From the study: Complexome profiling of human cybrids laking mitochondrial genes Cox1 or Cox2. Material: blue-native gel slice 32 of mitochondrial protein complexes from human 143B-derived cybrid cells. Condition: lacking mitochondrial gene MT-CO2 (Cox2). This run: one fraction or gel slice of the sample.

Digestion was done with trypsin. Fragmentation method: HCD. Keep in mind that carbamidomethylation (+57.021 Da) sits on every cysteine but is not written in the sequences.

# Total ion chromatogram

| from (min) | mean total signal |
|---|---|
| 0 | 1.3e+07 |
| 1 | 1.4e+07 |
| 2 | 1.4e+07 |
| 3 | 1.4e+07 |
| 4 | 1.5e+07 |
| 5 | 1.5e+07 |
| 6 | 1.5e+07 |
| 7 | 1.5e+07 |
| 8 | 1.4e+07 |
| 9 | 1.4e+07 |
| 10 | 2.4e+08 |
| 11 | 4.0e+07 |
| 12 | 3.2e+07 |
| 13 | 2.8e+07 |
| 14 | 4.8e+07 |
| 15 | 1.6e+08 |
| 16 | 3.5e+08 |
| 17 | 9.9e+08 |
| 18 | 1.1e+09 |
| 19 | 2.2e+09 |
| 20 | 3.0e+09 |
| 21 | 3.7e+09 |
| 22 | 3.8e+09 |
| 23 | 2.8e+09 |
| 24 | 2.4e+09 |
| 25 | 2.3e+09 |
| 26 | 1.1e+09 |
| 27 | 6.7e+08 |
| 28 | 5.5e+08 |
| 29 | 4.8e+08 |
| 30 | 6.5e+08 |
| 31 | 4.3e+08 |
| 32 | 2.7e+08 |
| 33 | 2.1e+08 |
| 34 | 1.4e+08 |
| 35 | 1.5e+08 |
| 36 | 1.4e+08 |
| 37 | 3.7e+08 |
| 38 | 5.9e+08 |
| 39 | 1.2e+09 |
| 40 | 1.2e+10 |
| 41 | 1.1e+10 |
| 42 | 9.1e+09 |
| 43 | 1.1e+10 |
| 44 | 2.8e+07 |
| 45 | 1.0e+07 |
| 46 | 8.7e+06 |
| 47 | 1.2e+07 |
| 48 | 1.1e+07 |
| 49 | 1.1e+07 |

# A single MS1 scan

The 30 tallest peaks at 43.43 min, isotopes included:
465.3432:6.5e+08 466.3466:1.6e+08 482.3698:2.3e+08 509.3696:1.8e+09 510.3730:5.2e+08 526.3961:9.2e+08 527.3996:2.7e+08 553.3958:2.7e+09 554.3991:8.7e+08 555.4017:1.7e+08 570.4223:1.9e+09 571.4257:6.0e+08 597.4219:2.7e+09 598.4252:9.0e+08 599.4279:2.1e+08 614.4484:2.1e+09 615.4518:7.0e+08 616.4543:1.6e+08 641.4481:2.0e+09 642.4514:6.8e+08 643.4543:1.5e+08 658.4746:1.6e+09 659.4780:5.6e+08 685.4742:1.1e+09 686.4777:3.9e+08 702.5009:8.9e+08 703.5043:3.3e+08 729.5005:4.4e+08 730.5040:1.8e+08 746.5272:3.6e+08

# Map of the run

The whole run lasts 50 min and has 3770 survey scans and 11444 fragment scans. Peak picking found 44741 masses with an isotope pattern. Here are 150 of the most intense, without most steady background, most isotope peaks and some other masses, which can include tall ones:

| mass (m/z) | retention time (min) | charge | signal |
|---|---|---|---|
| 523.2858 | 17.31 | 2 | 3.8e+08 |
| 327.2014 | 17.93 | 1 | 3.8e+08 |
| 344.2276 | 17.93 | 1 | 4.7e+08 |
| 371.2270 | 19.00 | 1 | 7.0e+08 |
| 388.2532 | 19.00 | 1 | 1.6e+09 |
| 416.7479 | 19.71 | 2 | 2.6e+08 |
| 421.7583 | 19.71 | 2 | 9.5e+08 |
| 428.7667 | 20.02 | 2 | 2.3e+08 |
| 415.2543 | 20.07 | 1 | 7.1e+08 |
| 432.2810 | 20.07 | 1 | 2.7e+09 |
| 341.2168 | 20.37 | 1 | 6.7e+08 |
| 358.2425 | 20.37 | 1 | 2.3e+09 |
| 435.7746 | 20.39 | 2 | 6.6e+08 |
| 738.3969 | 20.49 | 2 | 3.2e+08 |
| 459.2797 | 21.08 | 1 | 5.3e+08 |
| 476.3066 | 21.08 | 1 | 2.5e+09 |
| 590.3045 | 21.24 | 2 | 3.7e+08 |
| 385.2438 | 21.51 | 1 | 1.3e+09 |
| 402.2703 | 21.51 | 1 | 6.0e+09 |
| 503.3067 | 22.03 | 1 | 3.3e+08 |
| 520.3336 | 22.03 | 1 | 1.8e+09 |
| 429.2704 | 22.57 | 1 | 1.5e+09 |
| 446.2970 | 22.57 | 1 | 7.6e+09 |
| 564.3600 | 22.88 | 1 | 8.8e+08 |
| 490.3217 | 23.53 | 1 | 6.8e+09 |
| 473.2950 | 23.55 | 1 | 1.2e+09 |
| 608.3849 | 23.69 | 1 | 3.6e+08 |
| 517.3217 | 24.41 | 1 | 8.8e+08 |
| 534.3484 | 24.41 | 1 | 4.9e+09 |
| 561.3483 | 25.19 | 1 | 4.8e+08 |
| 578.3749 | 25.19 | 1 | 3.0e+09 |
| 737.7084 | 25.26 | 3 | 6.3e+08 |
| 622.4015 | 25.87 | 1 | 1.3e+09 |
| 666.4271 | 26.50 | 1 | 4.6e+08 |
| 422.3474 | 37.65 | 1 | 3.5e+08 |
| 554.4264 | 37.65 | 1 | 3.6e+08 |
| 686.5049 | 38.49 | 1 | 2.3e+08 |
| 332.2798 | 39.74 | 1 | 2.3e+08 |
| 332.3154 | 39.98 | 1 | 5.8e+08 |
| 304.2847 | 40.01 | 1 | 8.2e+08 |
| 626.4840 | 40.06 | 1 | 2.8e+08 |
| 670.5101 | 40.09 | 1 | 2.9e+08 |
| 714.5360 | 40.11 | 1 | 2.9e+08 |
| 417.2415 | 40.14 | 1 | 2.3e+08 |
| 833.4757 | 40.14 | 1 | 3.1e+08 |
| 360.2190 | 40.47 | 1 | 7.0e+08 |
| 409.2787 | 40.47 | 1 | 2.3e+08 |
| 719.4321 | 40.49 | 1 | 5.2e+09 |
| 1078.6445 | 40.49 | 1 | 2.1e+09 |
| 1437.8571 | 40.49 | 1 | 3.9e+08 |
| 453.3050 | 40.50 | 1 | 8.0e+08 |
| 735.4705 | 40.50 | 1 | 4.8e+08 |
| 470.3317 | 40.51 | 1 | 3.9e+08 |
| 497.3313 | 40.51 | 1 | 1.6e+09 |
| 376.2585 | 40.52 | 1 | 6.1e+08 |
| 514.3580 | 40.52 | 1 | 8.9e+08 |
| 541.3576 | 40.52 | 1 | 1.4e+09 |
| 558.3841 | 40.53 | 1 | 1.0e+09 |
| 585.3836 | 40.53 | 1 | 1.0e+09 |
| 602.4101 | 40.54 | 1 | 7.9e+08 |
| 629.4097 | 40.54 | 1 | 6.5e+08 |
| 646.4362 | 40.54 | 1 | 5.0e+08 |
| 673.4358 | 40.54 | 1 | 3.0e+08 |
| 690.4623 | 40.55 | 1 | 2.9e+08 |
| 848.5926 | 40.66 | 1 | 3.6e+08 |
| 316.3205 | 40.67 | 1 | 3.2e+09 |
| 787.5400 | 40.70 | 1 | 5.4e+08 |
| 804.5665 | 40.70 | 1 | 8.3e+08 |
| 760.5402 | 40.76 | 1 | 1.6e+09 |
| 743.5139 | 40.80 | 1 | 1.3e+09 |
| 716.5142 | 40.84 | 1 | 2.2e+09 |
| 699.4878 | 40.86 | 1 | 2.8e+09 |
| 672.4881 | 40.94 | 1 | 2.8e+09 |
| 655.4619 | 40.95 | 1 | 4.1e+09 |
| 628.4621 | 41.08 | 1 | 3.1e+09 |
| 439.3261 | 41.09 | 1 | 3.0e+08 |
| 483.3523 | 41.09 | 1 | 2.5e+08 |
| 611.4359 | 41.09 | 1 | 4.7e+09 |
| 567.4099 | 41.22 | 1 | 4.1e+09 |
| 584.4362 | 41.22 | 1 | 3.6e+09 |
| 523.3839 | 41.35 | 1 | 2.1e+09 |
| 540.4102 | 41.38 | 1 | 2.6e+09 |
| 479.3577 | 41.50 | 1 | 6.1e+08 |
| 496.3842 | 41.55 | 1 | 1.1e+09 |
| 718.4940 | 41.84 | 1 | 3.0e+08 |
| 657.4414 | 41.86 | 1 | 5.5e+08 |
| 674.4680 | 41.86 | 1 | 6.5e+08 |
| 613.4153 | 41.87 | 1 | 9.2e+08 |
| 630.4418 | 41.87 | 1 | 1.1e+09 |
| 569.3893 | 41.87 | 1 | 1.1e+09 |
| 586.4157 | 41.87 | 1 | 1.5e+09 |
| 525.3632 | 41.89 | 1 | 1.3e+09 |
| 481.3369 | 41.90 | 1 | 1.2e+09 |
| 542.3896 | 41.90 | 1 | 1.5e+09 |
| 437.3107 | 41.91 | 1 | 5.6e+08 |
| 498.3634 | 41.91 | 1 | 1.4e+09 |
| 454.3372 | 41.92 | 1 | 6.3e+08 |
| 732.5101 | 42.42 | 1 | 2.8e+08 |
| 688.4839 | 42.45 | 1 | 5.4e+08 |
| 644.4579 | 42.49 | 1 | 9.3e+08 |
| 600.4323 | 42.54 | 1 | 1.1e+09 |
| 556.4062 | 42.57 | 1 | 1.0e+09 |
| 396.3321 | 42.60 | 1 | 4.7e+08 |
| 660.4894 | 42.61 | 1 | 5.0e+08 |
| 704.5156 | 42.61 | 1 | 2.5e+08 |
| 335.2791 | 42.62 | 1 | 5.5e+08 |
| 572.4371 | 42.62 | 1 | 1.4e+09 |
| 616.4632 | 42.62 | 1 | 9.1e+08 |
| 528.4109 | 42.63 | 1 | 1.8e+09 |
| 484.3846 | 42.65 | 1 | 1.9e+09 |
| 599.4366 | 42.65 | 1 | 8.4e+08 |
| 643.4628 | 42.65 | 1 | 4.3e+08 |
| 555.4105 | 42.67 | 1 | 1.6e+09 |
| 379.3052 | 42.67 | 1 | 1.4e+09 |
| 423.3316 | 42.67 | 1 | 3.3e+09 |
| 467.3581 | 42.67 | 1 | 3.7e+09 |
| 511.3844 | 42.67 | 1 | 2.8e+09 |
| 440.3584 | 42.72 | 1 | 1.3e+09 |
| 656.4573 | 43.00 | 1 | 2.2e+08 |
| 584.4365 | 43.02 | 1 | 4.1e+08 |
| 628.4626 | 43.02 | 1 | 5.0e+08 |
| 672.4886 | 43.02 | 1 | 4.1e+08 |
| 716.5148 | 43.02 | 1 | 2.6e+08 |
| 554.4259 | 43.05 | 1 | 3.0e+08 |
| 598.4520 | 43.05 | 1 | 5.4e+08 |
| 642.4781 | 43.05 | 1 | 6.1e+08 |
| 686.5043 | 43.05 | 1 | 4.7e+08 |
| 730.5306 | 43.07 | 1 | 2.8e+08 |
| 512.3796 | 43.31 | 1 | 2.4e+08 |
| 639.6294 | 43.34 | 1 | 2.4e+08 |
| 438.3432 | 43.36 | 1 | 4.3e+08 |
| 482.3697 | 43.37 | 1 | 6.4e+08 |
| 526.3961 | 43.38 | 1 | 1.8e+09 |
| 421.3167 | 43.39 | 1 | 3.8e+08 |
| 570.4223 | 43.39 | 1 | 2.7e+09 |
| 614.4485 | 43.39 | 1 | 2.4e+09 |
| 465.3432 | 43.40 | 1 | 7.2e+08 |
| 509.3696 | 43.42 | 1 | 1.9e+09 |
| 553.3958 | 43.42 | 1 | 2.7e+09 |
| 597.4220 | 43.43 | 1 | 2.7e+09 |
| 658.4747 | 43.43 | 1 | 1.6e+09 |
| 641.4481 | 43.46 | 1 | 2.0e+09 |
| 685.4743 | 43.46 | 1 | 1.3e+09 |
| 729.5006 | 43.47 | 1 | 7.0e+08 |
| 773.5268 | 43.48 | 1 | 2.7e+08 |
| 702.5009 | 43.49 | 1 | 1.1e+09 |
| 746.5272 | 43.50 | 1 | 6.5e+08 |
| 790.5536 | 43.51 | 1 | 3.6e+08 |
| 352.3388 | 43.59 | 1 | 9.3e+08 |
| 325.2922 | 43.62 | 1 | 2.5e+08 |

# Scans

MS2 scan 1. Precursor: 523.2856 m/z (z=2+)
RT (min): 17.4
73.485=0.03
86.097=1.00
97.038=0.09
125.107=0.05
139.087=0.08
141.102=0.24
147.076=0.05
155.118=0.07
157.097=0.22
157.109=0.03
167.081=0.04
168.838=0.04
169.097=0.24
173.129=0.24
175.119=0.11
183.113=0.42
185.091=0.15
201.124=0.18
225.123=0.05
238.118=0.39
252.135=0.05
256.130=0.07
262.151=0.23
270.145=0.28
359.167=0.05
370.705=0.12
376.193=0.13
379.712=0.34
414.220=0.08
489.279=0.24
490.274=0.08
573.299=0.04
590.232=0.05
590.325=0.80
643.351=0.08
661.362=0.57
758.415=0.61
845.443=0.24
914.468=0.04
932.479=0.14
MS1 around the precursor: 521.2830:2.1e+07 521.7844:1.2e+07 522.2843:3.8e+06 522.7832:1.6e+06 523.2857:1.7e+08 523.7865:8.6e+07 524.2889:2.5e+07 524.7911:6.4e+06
Candidate peptides:
1) LSSPATLNSR (very high)
What each peak is: 86.097 [imm L/I] | 590.325 [y5] | 758.415 [y7] | 661.362 [y6] | 183.113 [b2-18] | 238.118 [int SPA-18] | 379.712 [y7(2+)] | 270.145 [b3-18] | 169.097 [int PA] | 845.443 [y8] | 173.129 [a2] | 141.102 [int PA-28] | 489.279 [y4] | 262.151 [y2] | 157.097 [int SP-28] | 201.124 [b2] | 185.091 [int SP] | 932.479 [y9] | 376.193 [y3] | 370.705 [y7-18(2+)] | 175.119 [y1] | 414.220 [y8-18(2+)] | 643.351 [y6-18] | 256.130 [int SPA] | 359.167 [y3-17] | 914.468 [y9-18] | 167.081 [int SP-18] | 573.299 [y5-17] | 157.109 [y1-18]

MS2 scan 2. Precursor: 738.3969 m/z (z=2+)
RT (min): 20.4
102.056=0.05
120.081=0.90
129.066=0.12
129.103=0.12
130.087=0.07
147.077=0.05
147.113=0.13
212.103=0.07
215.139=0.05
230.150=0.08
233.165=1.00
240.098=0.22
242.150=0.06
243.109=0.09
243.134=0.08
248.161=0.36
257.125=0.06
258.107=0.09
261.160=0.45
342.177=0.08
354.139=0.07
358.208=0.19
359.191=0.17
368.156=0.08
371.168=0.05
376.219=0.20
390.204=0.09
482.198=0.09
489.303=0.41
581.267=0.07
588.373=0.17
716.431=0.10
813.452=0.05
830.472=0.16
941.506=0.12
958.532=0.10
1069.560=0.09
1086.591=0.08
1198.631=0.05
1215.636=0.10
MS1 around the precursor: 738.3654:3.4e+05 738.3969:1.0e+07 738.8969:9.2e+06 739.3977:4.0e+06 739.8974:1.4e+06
Candidate peptides:
1) FLEQQNQVLQTK (very high)
What each peak is: 233.165 [a2] | 120.081 [imm F] | 261.160 [b2] | 489.303 [y4] | 248.161 [y2] | 240.098 [int EQ-18] | 376.219 [y3] | 358.208 [y3-18] | 359.191 [y3-17] | 588.373 [y5] | 830.472 [y7] | 147.113 [y1] | 941.506 [y8-17] | 129.103 [y1-18] | 958.532 [y8] | 1215.636 [y10] | 716.431 [y6] | 258.107 [int EQ] | 1069.560 [y9-17] | 243.109 [int QN] | 390.204 [b3] | 243.134 [int LE] | 230.150 [y2-18] | 342.177 [int NQV] | 1086.591 [y9] | 130.087 [y1-17] | 257.125 [int QQ] | 242.150 [int LQ] | 215.139 [int LE-28] | 371.168 [int QQN] | 102.056 [imm E] | 813.452 [y7-17]

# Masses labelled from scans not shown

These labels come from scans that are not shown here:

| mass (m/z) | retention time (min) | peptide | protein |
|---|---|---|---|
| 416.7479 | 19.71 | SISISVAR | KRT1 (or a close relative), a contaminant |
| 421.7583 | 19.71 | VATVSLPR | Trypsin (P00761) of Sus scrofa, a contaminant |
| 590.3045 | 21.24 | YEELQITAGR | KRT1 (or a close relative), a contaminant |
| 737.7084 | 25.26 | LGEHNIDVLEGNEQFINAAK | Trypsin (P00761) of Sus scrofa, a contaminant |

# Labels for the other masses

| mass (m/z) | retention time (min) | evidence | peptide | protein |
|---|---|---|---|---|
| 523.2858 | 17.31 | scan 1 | LSSPATLNSR | Trypsin (P00761) of Sus scrofa, a contaminant |
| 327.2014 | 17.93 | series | likely an ethoxylated polymer, in a series 44.026 Da apart in neutral mass | - |
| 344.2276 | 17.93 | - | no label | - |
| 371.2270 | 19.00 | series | likely an ethoxylated polymer, in a series 44.026 Da apart in neutral mass | - |
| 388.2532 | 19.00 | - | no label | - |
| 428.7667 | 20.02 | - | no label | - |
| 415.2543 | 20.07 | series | likely an ethoxylated polymer, in a series 44.026 Da apart in neutral mass | - |
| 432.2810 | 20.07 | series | likely an ethoxylated polymer, in a series 44.026 Da apart in neutral mass | - |
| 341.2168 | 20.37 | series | likely an ethoxylated polymer, in a series 44.026 Da apart in neutral mass | - |
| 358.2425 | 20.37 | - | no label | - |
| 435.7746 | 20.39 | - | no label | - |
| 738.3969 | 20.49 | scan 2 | FLEQQNQVLQTK | KRT1 (or a close relative), a contaminant |
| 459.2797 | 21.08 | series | likely an ethoxylated polymer, in a series 44.026 Da apart in neutral mass | - |
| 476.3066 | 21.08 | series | likely an ethoxylated polymer, in a series 44.026 Da apart in neutral mass | - |
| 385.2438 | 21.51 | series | likely an ethoxylated polymer, in a series 44.026 Da apart in neutral mass | - |
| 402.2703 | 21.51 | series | likely an ethoxylated polymer, in a series 44.026 Da apart in neutral mass | - |
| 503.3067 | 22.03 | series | likely an ethoxylated polymer, in a series 44.026 Da apart in neutral mass | - |
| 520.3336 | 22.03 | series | likely an ethoxylated polymer, in a series 44.026 Da apart in neutral mass | - |
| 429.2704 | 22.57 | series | likely an ethoxylated polymer, in a series 44.026 Da apart in neutral mass | - |
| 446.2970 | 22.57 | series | likely an ethoxylated polymer, in a series 44.026 Da apart in neutral mass | - |
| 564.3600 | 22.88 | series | likely an ethoxylated polymer, in a series 44.026 Da apart in neutral mass | - |
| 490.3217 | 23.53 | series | likely an ethoxylated polymer, in a series 44.026 Da apart in neutral mass | - |
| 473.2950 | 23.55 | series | likely an ethoxylated polymer, in a series 44.026 Da apart in neutral mass | - |
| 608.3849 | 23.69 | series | likely an ethoxylated polymer, in a series 44.026 Da apart in neutral mass | - |
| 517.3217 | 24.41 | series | likely an ethoxylated polymer, in a series 44.026 Da apart in neutral mass | - |
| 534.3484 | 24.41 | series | likely an ethoxylated polymer, in a series 44.026 Da apart in neutral mass | - |
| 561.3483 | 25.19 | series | likely an ethoxylated polymer, in a series 44.026 Da apart in neutral mass | - |
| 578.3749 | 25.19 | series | likely an ethoxylated polymer, in a series 44.026 Da apart in neutral mass | - |
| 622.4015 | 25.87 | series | likely an ethoxylated polymer, in a series 44.026 Da apart in neutral mass | - |
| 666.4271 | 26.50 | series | likely an ethoxylated polymer, in a series 44.026 Da apart in neutral mass | - |
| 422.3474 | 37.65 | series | likely an ethoxylated polymer, in a series 44.026 Da apart in neutral mass | - |
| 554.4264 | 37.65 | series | likely an ethoxylated polymer, in a series 44.026 Da apart in neutral mass | - |
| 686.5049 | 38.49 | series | likely an ethoxylated polymer, in a series 44.026 Da apart in neutral mass | - |
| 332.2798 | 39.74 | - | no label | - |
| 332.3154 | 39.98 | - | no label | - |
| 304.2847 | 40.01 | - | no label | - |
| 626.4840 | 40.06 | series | likely an ethoxylated polymer, in a series 44.026 Da apart in neutral mass | - |
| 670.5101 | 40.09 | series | likely an ethoxylated polymer, in a series 44.026 Da apart in neutral mass | - |
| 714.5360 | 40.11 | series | likely an ethoxylated polymer, in a series 44.026 Da apart in neutral mass | - |
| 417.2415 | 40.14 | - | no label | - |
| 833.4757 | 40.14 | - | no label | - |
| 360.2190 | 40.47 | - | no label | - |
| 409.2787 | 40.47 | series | likely an ethoxylated polymer, in a series 44.026 Da apart in neutral mass | - |
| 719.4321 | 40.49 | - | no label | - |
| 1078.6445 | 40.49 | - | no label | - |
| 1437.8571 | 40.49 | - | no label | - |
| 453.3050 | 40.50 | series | likely an ethoxylated polymer, in a series 44.026 Da apart in neutral mass | - |
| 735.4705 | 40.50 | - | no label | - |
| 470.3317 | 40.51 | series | likely an ethoxylated polymer, in a series 44.026 Da apart in neutral mass | - |
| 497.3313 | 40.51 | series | likely an ethoxylated polymer, in a series 44.026 Da apart in neutral mass | - |
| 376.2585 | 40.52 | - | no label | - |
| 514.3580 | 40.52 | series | likely an ethoxylated polymer, in a series 44.026 Da apart in neutral mass | - |
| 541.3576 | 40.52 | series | likely an ethoxylated polymer, in a series 44.026 Da apart in neutral mass | - |
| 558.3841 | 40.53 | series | likely an ethoxylated polymer, in a series 44.026 Da apart in neutral mass | - |
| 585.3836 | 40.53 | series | likely an ethoxylated polymer, in a series 44.026 Da apart in neutral mass | - |
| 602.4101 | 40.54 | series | likely an ethoxylated polymer, in a series 44.026 Da apart in neutral mass | - |
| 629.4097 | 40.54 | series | likely an ethoxylated polymer, in a series 44.026 Da apart in neutral mass | - |
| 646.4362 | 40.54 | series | likely an ethoxylated polymer, in a series 44.026 Da apart in neutral mass | - |
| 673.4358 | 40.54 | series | likely an ethoxylated polymer, in a series 44.026 Da apart in neutral mass | - |
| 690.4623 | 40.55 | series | likely an ethoxylated polymer, in a series 44.026 Da apart in neutral mass | - |
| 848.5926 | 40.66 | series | likely an ethoxylated polymer, in a series 44.026 Da apart in neutral mass | - |
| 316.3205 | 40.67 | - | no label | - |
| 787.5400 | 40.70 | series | likely an ethoxylated polymer, in a series 44.026 Da apart in neutral mass | - |
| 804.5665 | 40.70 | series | likely an ethoxylated polymer, in a series 44.026 Da apart in neutral mass | - |
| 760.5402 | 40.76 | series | likely an ethoxylated polymer, in a series 44.026 Da apart in neutral mass | - |
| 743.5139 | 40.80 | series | likely an ethoxylated polymer, in a series 44.026 Da apart in neutral mass | - |
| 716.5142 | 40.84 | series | likely an ethoxylated polymer, in a series 44.026 Da apart in neutral mass | - |
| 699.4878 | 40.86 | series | likely an ethoxylated polymer, in a series 44.026 Da apart in neutral mass | - |
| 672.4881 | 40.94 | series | likely an ethoxylated polymer, in a series 44.026 Da apart in neutral mass | - |
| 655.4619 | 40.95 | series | likely an ethoxylated polymer, in a series 44.026 Da apart in neutral mass | - |
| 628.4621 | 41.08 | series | likely an ethoxylated polymer, in a series 44.026 Da apart in neutral mass | - |
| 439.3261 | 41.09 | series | likely an ethoxylated polymer, in a series 44.026 Da apart in neutral mass | - |
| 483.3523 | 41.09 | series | likely an ethoxylated polymer, in a series 44.026 Da apart in neutral mass | - |
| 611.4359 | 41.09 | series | likely an ethoxylated polymer, in a series 44.026 Da apart in neutral mass | - |
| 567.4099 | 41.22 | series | likely an ethoxylated polymer, in a series 44.026 Da apart in neutral mass | - |
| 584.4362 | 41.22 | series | likely an ethoxylated polymer, in a series 44.026 Da apart in neutral mass | - |
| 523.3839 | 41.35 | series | likely an ethoxylated polymer, in a series 44.026 Da apart in neutral mass | - |
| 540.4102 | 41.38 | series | likely an ethoxylated polymer, in a series 44.026 Da apart in neutral mass | - |
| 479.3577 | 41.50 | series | likely an ethoxylated polymer, in a series 44.026 Da apart in neutral mass | - |
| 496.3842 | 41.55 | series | likely an ethoxylated polymer, in a series 44.026 Da apart in neutral mass | - |
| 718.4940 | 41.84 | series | likely an ethoxylated polymer, in a series 44.026 Da apart in neutral mass | - |
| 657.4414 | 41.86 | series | likely an ethoxylated polymer, in a series 44.026 Da apart in neutral mass | - |
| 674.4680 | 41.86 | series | likely an ethoxylated polymer, in a series 44.026 Da apart in neutral mass | - |
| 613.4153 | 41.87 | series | likely an ethoxylated polymer, in a series 44.026 Da apart in neutral mass | - |
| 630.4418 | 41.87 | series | likely an ethoxylated polymer, in a series 44.026 Da apart in neutral mass | - |
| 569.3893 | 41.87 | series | likely an ethoxylated polymer, in a series 44.026 Da apart in neutral mass | - |
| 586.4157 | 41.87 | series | likely an ethoxylated polymer, in a series 44.026 Da apart in neutral mass | - |
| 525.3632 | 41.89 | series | likely an ethoxylated polymer, in a series 44.026 Da apart in neutral mass | - |
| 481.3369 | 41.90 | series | likely an ethoxylated polymer, in a series 44.026 Da apart in neutral mass | - |
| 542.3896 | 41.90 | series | likely an ethoxylated polymer, in a series 44.026 Da apart in neutral mass | - |
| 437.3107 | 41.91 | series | likely an ethoxylated polymer, in a series 44.026 Da apart in neutral mass | - |
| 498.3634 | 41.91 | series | likely an ethoxylated polymer, in a series 44.026 Da apart in neutral mass | - |
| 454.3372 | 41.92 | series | likely an ethoxylated polymer, in a series 44.026 Da apart in neutral mass | - |
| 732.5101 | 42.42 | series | likely an ethoxylated polymer, in a series 44.026 Da apart in neutral mass | - |
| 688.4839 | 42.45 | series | likely an ethoxylated polymer, in a series 44.026 Da apart in neutral mass | - |
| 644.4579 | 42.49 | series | likely an ethoxylated polymer, in a series 44.026 Da apart in neutral mass | - |
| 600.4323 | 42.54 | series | likely an ethoxylated polymer, in a series 44.026 Da apart in neutral mass | - |
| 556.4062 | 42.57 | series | likely an ethoxylated polymer, in a series 44.026 Da apart in neutral mass | - |
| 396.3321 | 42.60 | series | likely an ethoxylated polymer, in a series 44.026 Da apart in neutral mass | - |
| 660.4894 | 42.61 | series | likely an ethoxylated polymer, in a series 44.026 Da apart in neutral mass | - |
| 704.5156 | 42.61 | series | likely an ethoxylated polymer, in a series 44.026 Da apart in neutral mass | - |
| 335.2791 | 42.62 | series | likely an ethoxylated polymer, in a series 44.026 Da apart in neutral mass | - |
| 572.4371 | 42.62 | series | likely an ethoxylated polymer, in a series 44.026 Da apart in neutral mass | - |
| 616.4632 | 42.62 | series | likely an ethoxylated polymer, in a series 44.026 Da apart in neutral mass | - |
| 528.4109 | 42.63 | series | likely an ethoxylated polymer, in a series 44.026 Da apart in neutral mass | - |
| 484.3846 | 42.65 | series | likely an ethoxylated polymer, in a series 44.026 Da apart in neutral mass | - |
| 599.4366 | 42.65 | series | likely an ethoxylated polymer, in a series 44.026 Da apart in neutral mass | - |
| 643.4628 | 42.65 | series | likely an ethoxylated polymer, in a series 44.026 Da apart in neutral mass | - |
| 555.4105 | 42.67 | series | likely an ethoxylated polymer, in a series 44.026 Da apart in neutral mass | - |
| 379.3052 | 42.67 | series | likely an ethoxylated polymer, in a series 44.026 Da apart in neutral mass | - |
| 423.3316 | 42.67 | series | likely an ethoxylated polymer, in a series 44.026 Da apart in neutral mass | - |
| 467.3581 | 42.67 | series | likely an ethoxylated polymer, in a series 44.026 Da apart in neutral mass | - |
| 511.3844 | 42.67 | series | likely an ethoxylated polymer, in a series 44.026 Da apart in neutral mass | - |
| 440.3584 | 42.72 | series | likely an ethoxylated polymer, in a series 44.026 Da apart in neutral mass | - |
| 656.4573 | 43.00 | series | likely an ethoxylated polymer, in a series 44.026 Da apart in neutral mass | - |
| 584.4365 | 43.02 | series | likely an ethoxylated polymer, in a series 44.026 Da apart in neutral mass | - |
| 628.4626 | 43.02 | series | likely an ethoxylated polymer, in a series 44.026 Da apart in neutral mass | - |
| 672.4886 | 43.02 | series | likely an ethoxylated polymer, in a series 44.026 Da apart in neutral mass | - |
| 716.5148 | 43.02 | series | likely an ethoxylated polymer, in a series 44.026 Da apart in neutral mass | - |
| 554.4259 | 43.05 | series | likely an ethoxylated polymer, in a series 44.026 Da apart in neutral mass | - |
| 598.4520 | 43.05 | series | likely an ethoxylated polymer, in a series 44.026 Da apart in neutral mass | - |
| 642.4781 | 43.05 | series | likely an ethoxylated polymer, in a series 44.026 Da apart in neutral mass | - |
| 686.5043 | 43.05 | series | likely an ethoxylated polymer, in a series 44.026 Da apart in neutral mass | - |
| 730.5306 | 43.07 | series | likely an ethoxylated polymer, in a series 44.026 Da apart in neutral mass | - |
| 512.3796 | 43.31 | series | likely an ethoxylated polymer, in a series 44.026 Da apart in neutral mass | - |
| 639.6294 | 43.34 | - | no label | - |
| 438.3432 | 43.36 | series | likely an ethoxylated polymer, in a series 44.026 Da apart in neutral mass | - |
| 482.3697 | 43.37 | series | likely an ethoxylated polymer, in a series 44.026 Da apart in neutral mass | - |
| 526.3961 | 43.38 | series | likely an ethoxylated polymer, in a series 44.026 Da apart in neutral mass | - |
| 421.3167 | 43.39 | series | likely an ethoxylated polymer, in a series 44.026 Da apart in neutral mass | - |
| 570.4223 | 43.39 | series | likely an ethoxylated polymer, in a series 44.026 Da apart in neutral mass | - |
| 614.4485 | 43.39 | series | likely an ethoxylated polymer, in a series 44.026 Da apart in neutral mass | - |
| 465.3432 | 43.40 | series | likely an ethoxylated polymer, in a series 44.026 Da apart in neutral mass | - |
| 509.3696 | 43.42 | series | likely an ethoxylated polymer, in a series 44.026 Da apart in neutral mass | - |
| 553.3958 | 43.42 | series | likely an ethoxylated polymer, in a series 44.026 Da apart in neutral mass | - |
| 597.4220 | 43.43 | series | likely an ethoxylated polymer, in a series 44.026 Da apart in neutral mass | - |
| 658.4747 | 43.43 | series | likely an ethoxylated polymer, in a series 44.026 Da apart in neutral mass | - |
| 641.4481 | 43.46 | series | likely an ethoxylated polymer, in a series 44.026 Da apart in neutral mass | - |
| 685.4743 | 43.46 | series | likely an ethoxylated polymer, in a series 44.026 Da apart in neutral mass | - |
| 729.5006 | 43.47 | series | likely an ethoxylated polymer, in a series 44.026 Da apart in neutral mass | - |
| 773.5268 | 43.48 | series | likely an ethoxylated polymer, in a series 44.026 Da apart in neutral mass | - |
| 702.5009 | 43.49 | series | likely an ethoxylated polymer, in a series 44.026 Da apart in neutral mass | - |
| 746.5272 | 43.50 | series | likely an ethoxylated polymer, in a series 44.026 Da apart in neutral mass | - |
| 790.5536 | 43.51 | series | likely an ethoxylated polymer, in a series 44.026 Da apart in neutral mass | - |
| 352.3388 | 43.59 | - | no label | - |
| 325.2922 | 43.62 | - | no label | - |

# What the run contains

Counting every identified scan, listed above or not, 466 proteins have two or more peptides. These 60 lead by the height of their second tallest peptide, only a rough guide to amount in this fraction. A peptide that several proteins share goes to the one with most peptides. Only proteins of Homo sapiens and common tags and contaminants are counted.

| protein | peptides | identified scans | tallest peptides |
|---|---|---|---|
| Trypsin (P00761, Sus scrofa), a common contaminant | 13 | 31 | 9.5e+08 6.3e+08 3.8e+08 |
| Keratin, type II cytoskeletal 1 (KRT1, P04264), a common contaminant | 39 | 81 | 3.7e+08 3.2e+08 2.6e+08 |
| Keratin, type I cytoskeletal 10 (KRT10, P13645), a common contaminant | 33 | 71 | 2.5e+08 2.4e+08 2.0e+08 |
| Keratin, type II cytoskeletal 2 epidermal (KRT2, P35908), a common contaminant | 33 | 46 | 1.3e+08 1.1e+08 1.1e+08 |
| Non-selective voltage-gated ion channel VDAC2 (VDAC2, P45880) | 11 | 17 | 1.1e+08 9.4e+07 8.1e+07 |
| Keratin, type I cytoskeletal 9 (KRT9, P35527), a common contaminant | 24 | 37 | 1.1e+08 8.1e+07 4.4e+07 |
| 4-hydroxyphenylpyruvate dioxygenase-like protein (HPDL, Q96IR7) | 23 | 33 | 1.6e+08 7.7e+07 7.6e+07 |
| MICOS complex subunit MIC60 (IMMT, Q16891) | 41 | 65 | 8.5e+07 7.5e+07 7.4e+07 |
| Hexokinase-1 (HK1, P19367) | 42 | 57 | 7.1e+07 6.8e+07 6.3e+07 |
| Dolichyl-diphosphooligosaccharide--protein glycosyltransferase subunit 1 (RPN1, P04843) | 38 | 64 | 6.3e+07 5.8e+07 5.7e+07 |
| Dolichyl-diphosphooligosaccharide--protein glycosyltransferase subunit 2 (RPN2, P04844) | 32 | 48 | 6.4e+07 5.7e+07 5.4e+07 |
| Serine hydroxymethyltransferase, mitochondrial (SHMT2, P34897) | 21 | 30 | 9.7e+07 4.8e+07 4.2e+07 |
| Dolichyl-diphosphooligosaccharide--protein glycosyltransferase 48 kDa subunit (DDOST, P39656) | 16 | 24 | 6.0e+07 4.8e+07 4.3e+07 |
| ATP synthase F(1) complex subunit alpha, mitochondrial (ATP5F1A, P25705) | 20 | 26 | 4.9e+07 4.7e+07 4.6e+07 |
| MICOS complex subunit MIC19 (CHCHD3, Q9NX63) | 11 | 14 | 4.7e+07 4.7e+07 2.8e+07 |
| Dolichyl-diphosphooligosaccharide--protein glycosyltransferase subunit DAD1 (DAD1, P61803) | 3 | 4 | 5.3e+07 4.5e+07 3.9e+07 |
| Non-selective voltage-gated ion channel VDAC1 (VDAC1, P21796) | 16 | 24 | 4.8e+07 4.4e+07 4.3e+07 |
| Glyceraldehyde-3-phosphate dehydrogenase (GAPDH, P04406) | 15 | 26 | 8.0e+07 3.9e+07 3.7e+07 |
| Cytoskeleton-associated protein 4 (CKAP4, Q07065) | 24 | 36 | 5.5e+07 3.5e+07 3.4e+07 |
| Calnexin (CANX, P27824) | 22 | 36 | 4.0e+07 3.5e+07 3.0e+07 |
| Transitional endoplasmic reticulum ATPase (VCP, P55072) | 35 | 49 | 5.1e+07 3.1e+07 2.9e+07 |
| Heat shock cognate 71 kDa protein (HSPA8, P11142) | 23 | 31 | 4.1e+07 3.0e+07 3.0e+07 |
| Superoxide dismutase [Mn], mitochondrial (SOD2, P04179) | 8 | 12 | 6.9e+07 3.0e+07 2.8e+07 |
| Annexin A2 (ANXA2, P07355) | 21 | 32 | 3.0e+07 2.8e+07 2.4e+07 |
| ATP synthase peripheral stalk subunit OSCP, mitochondrial (ATP5PO, P48047) | 10 | 15 | 2.8e+07 2.8e+07 2.4e+07 |
| Dolichyl-diphosphooligosaccharide--protein glycosyltransferase subunit STT3A (STT3A, P46977) | 17 | 23 | 3.2e+07 2.7e+07 2.2e+07 |
| ATP synthase F(1) complex subunit beta, mitochondrial (ATP5F1B, P06576) | 22 | 34 | 3.4e+07 2.5e+07 2.1e+07 |
| Filamin-A (FLNA, P21333) | 74 | 100 | 2.8e+07 2.3e+07 2.3e+07 |
| 60 kDa heat shock protein, mitochondrial (HSPD1, P10809) | 24 | 37 | 2.8e+07 2.2e+07 1.5e+07 |
| Non-selective voltage-gated ion channel VDAC3 (VDAC3, Q9Y277) | 8 | 11 | 2.7e+07 2.2e+07 1.1e+07 |
| Ubiquitin-ribosomal protein eL40 fusion protein (UBA52, P62987) (or a close relative) | 4 | 6 | 2.9e+07 2.2e+07 1.8e+06 |
| Malectin (MLEC, Q14165) | 8 | 8 | 3.2e+07 2.0e+07 1.8e+07 |
| Kinectin (KTN1, Q86UP2) | 45 | 53 | 2.6e+07 1.9e+07 1.7e+07 |
| Rho-associated protein kinase 1 (ROCK1, Q13464) | 32 | 35 | 2.2e+07 1.9e+07 1.5e+07 |
| Fructose-bisphosphate aldolase A (ALDOA, P04075) | 12 | 17 | 2.7e+07 1.8e+07 1.3e+07 |
| Dolichyl-diphosphooligosaccharide--protein glycosyltransferase subunit STT3B (STT3B, Q8TCJ2) | 13 | 16 | 2.4e+07 1.8e+07 1.8e+07 |
| Branched-chain-amino-acid aminotransferase, mitochondrial (BCAT2, O15382) | 15 | 15 | 2.1e+07 1.8e+07 5.6e+06 |
| ATP synthase F(1) complex subunit gamma, mitochondrial (ATP5F1C, P36542) | 7 | 7 | 1.8e+07 1.8e+07 1.6e+07 |
| 3-ketoacyl-CoA thiolase, mitochondrial (ACAA2, P42765) | 17 | 21 | 1.7e+07 1.7e+07 9.0e+06 |
| ATP synthase peripheral stalk subunit b, mitochondrial (ATP5PB, P24539) | 10 | 14 | 2.0e+07 1.7e+07 1.4e+07 |
| ATP synthase peripheral stalk subunit d, mitochondrial (ATP5PD, O75947) | 10 | 13 | 5.5e+07 1.7e+07 1.4e+07 |
| Endoplasmic reticulum chaperone BiP (HSPA5, P11021) | 22 | 30 | 3.5e+07 1.6e+07 1.6e+07 |
| Protein ERGIC-53 (LMAN1, P49257) | 14 | 19 | 2.8e+07 1.5e+07 7.7e+06 |
| Keratin, type I cytoskeletal 16 (KRT16, P08779), a common contaminant | 14 | 17 | 3.4e+07 1.5e+07 1.3e+07 |
| Nucleoside diphosphate kinase B (NME2, P22392) | 9 | 13 | 3.5e+07 1.5e+07 1.1e+07 |
| Keratin, type I cytoskeletal 13 (KRT13, P13646), a common contaminant | 10 | 12 | 1.8e+07 1.5e+07 1.1e+07 |
| A-kinase anchor protein 12 (AKAP12, Q02952) | 42 | 62 | 1.6e+07 1.4e+07 1.2e+07 |
| Filamin-C (FLNC, Q14315) | 43 | 46 | 1.6e+07 1.4e+07 7.3e+06 |
| Catenin alpha-1 (CTNNA1, P35221) | 23 | 27 | 1.5e+07 1.4e+07 1.0e+07 |
| Peroxiredoxin-4 (PRDX4, Q13162) | 9 | 13 | 1.4e+07 1.4e+07 1.2e+07 |
| Keratin, type II cytoskeletal 5 (KRT5, P13647), a common contaminant | 14 | 16 | 1.5e+07 1.3e+07 1.2e+07 |
| Peroxisomal membrane protein PEX14 (PEX14, O75381) | 5 | 5 | 2.4e+07 1.3e+07 5.1e+06 |
| Leucine-rich PPR motif-containing protein, mitochondrial (LRPPRC, P42704) | 40 | 48 | 1.3e+07 1.2e+07 9.6e+06 |
| Alpha-aminoadipic semialdehyde synthase, mitochondrial (AASS, Q9UDR5) | 23 | 27 | 1.5e+07 1.2e+07 1.1e+07 |
| Catenin beta-1 (CTNNB1, P35222) | 17 | 19 | 1.4e+07 1.2e+07 5.4e+06 |
| Large ribosomal subunit protein eL6 (RPL6, Q02878) | 12 | 16 | 1.3e+07 1.2e+07 9.2e+06 |
| ATP synthase F(0) complex subunit g, mitochondrial (ATP5MG, O75964) | 5 | 6 | 1.3e+07 1.2e+07 8.9e+06 |
| ATP-citrate synthase (ACLY, P53396) | 31 | 42 | 1.2e+07 1.1e+07 9.3e+06 |
| Annexin A1 (ANXA1, P04083) | 15 | 18 | 1.5e+07 1.1e+07 9.2e+06 |
| Parkinson disease protein 7 (PARK7, Q99497) | 8 | 11 | 1.5e+07 1.1e+07 3.6e+06 |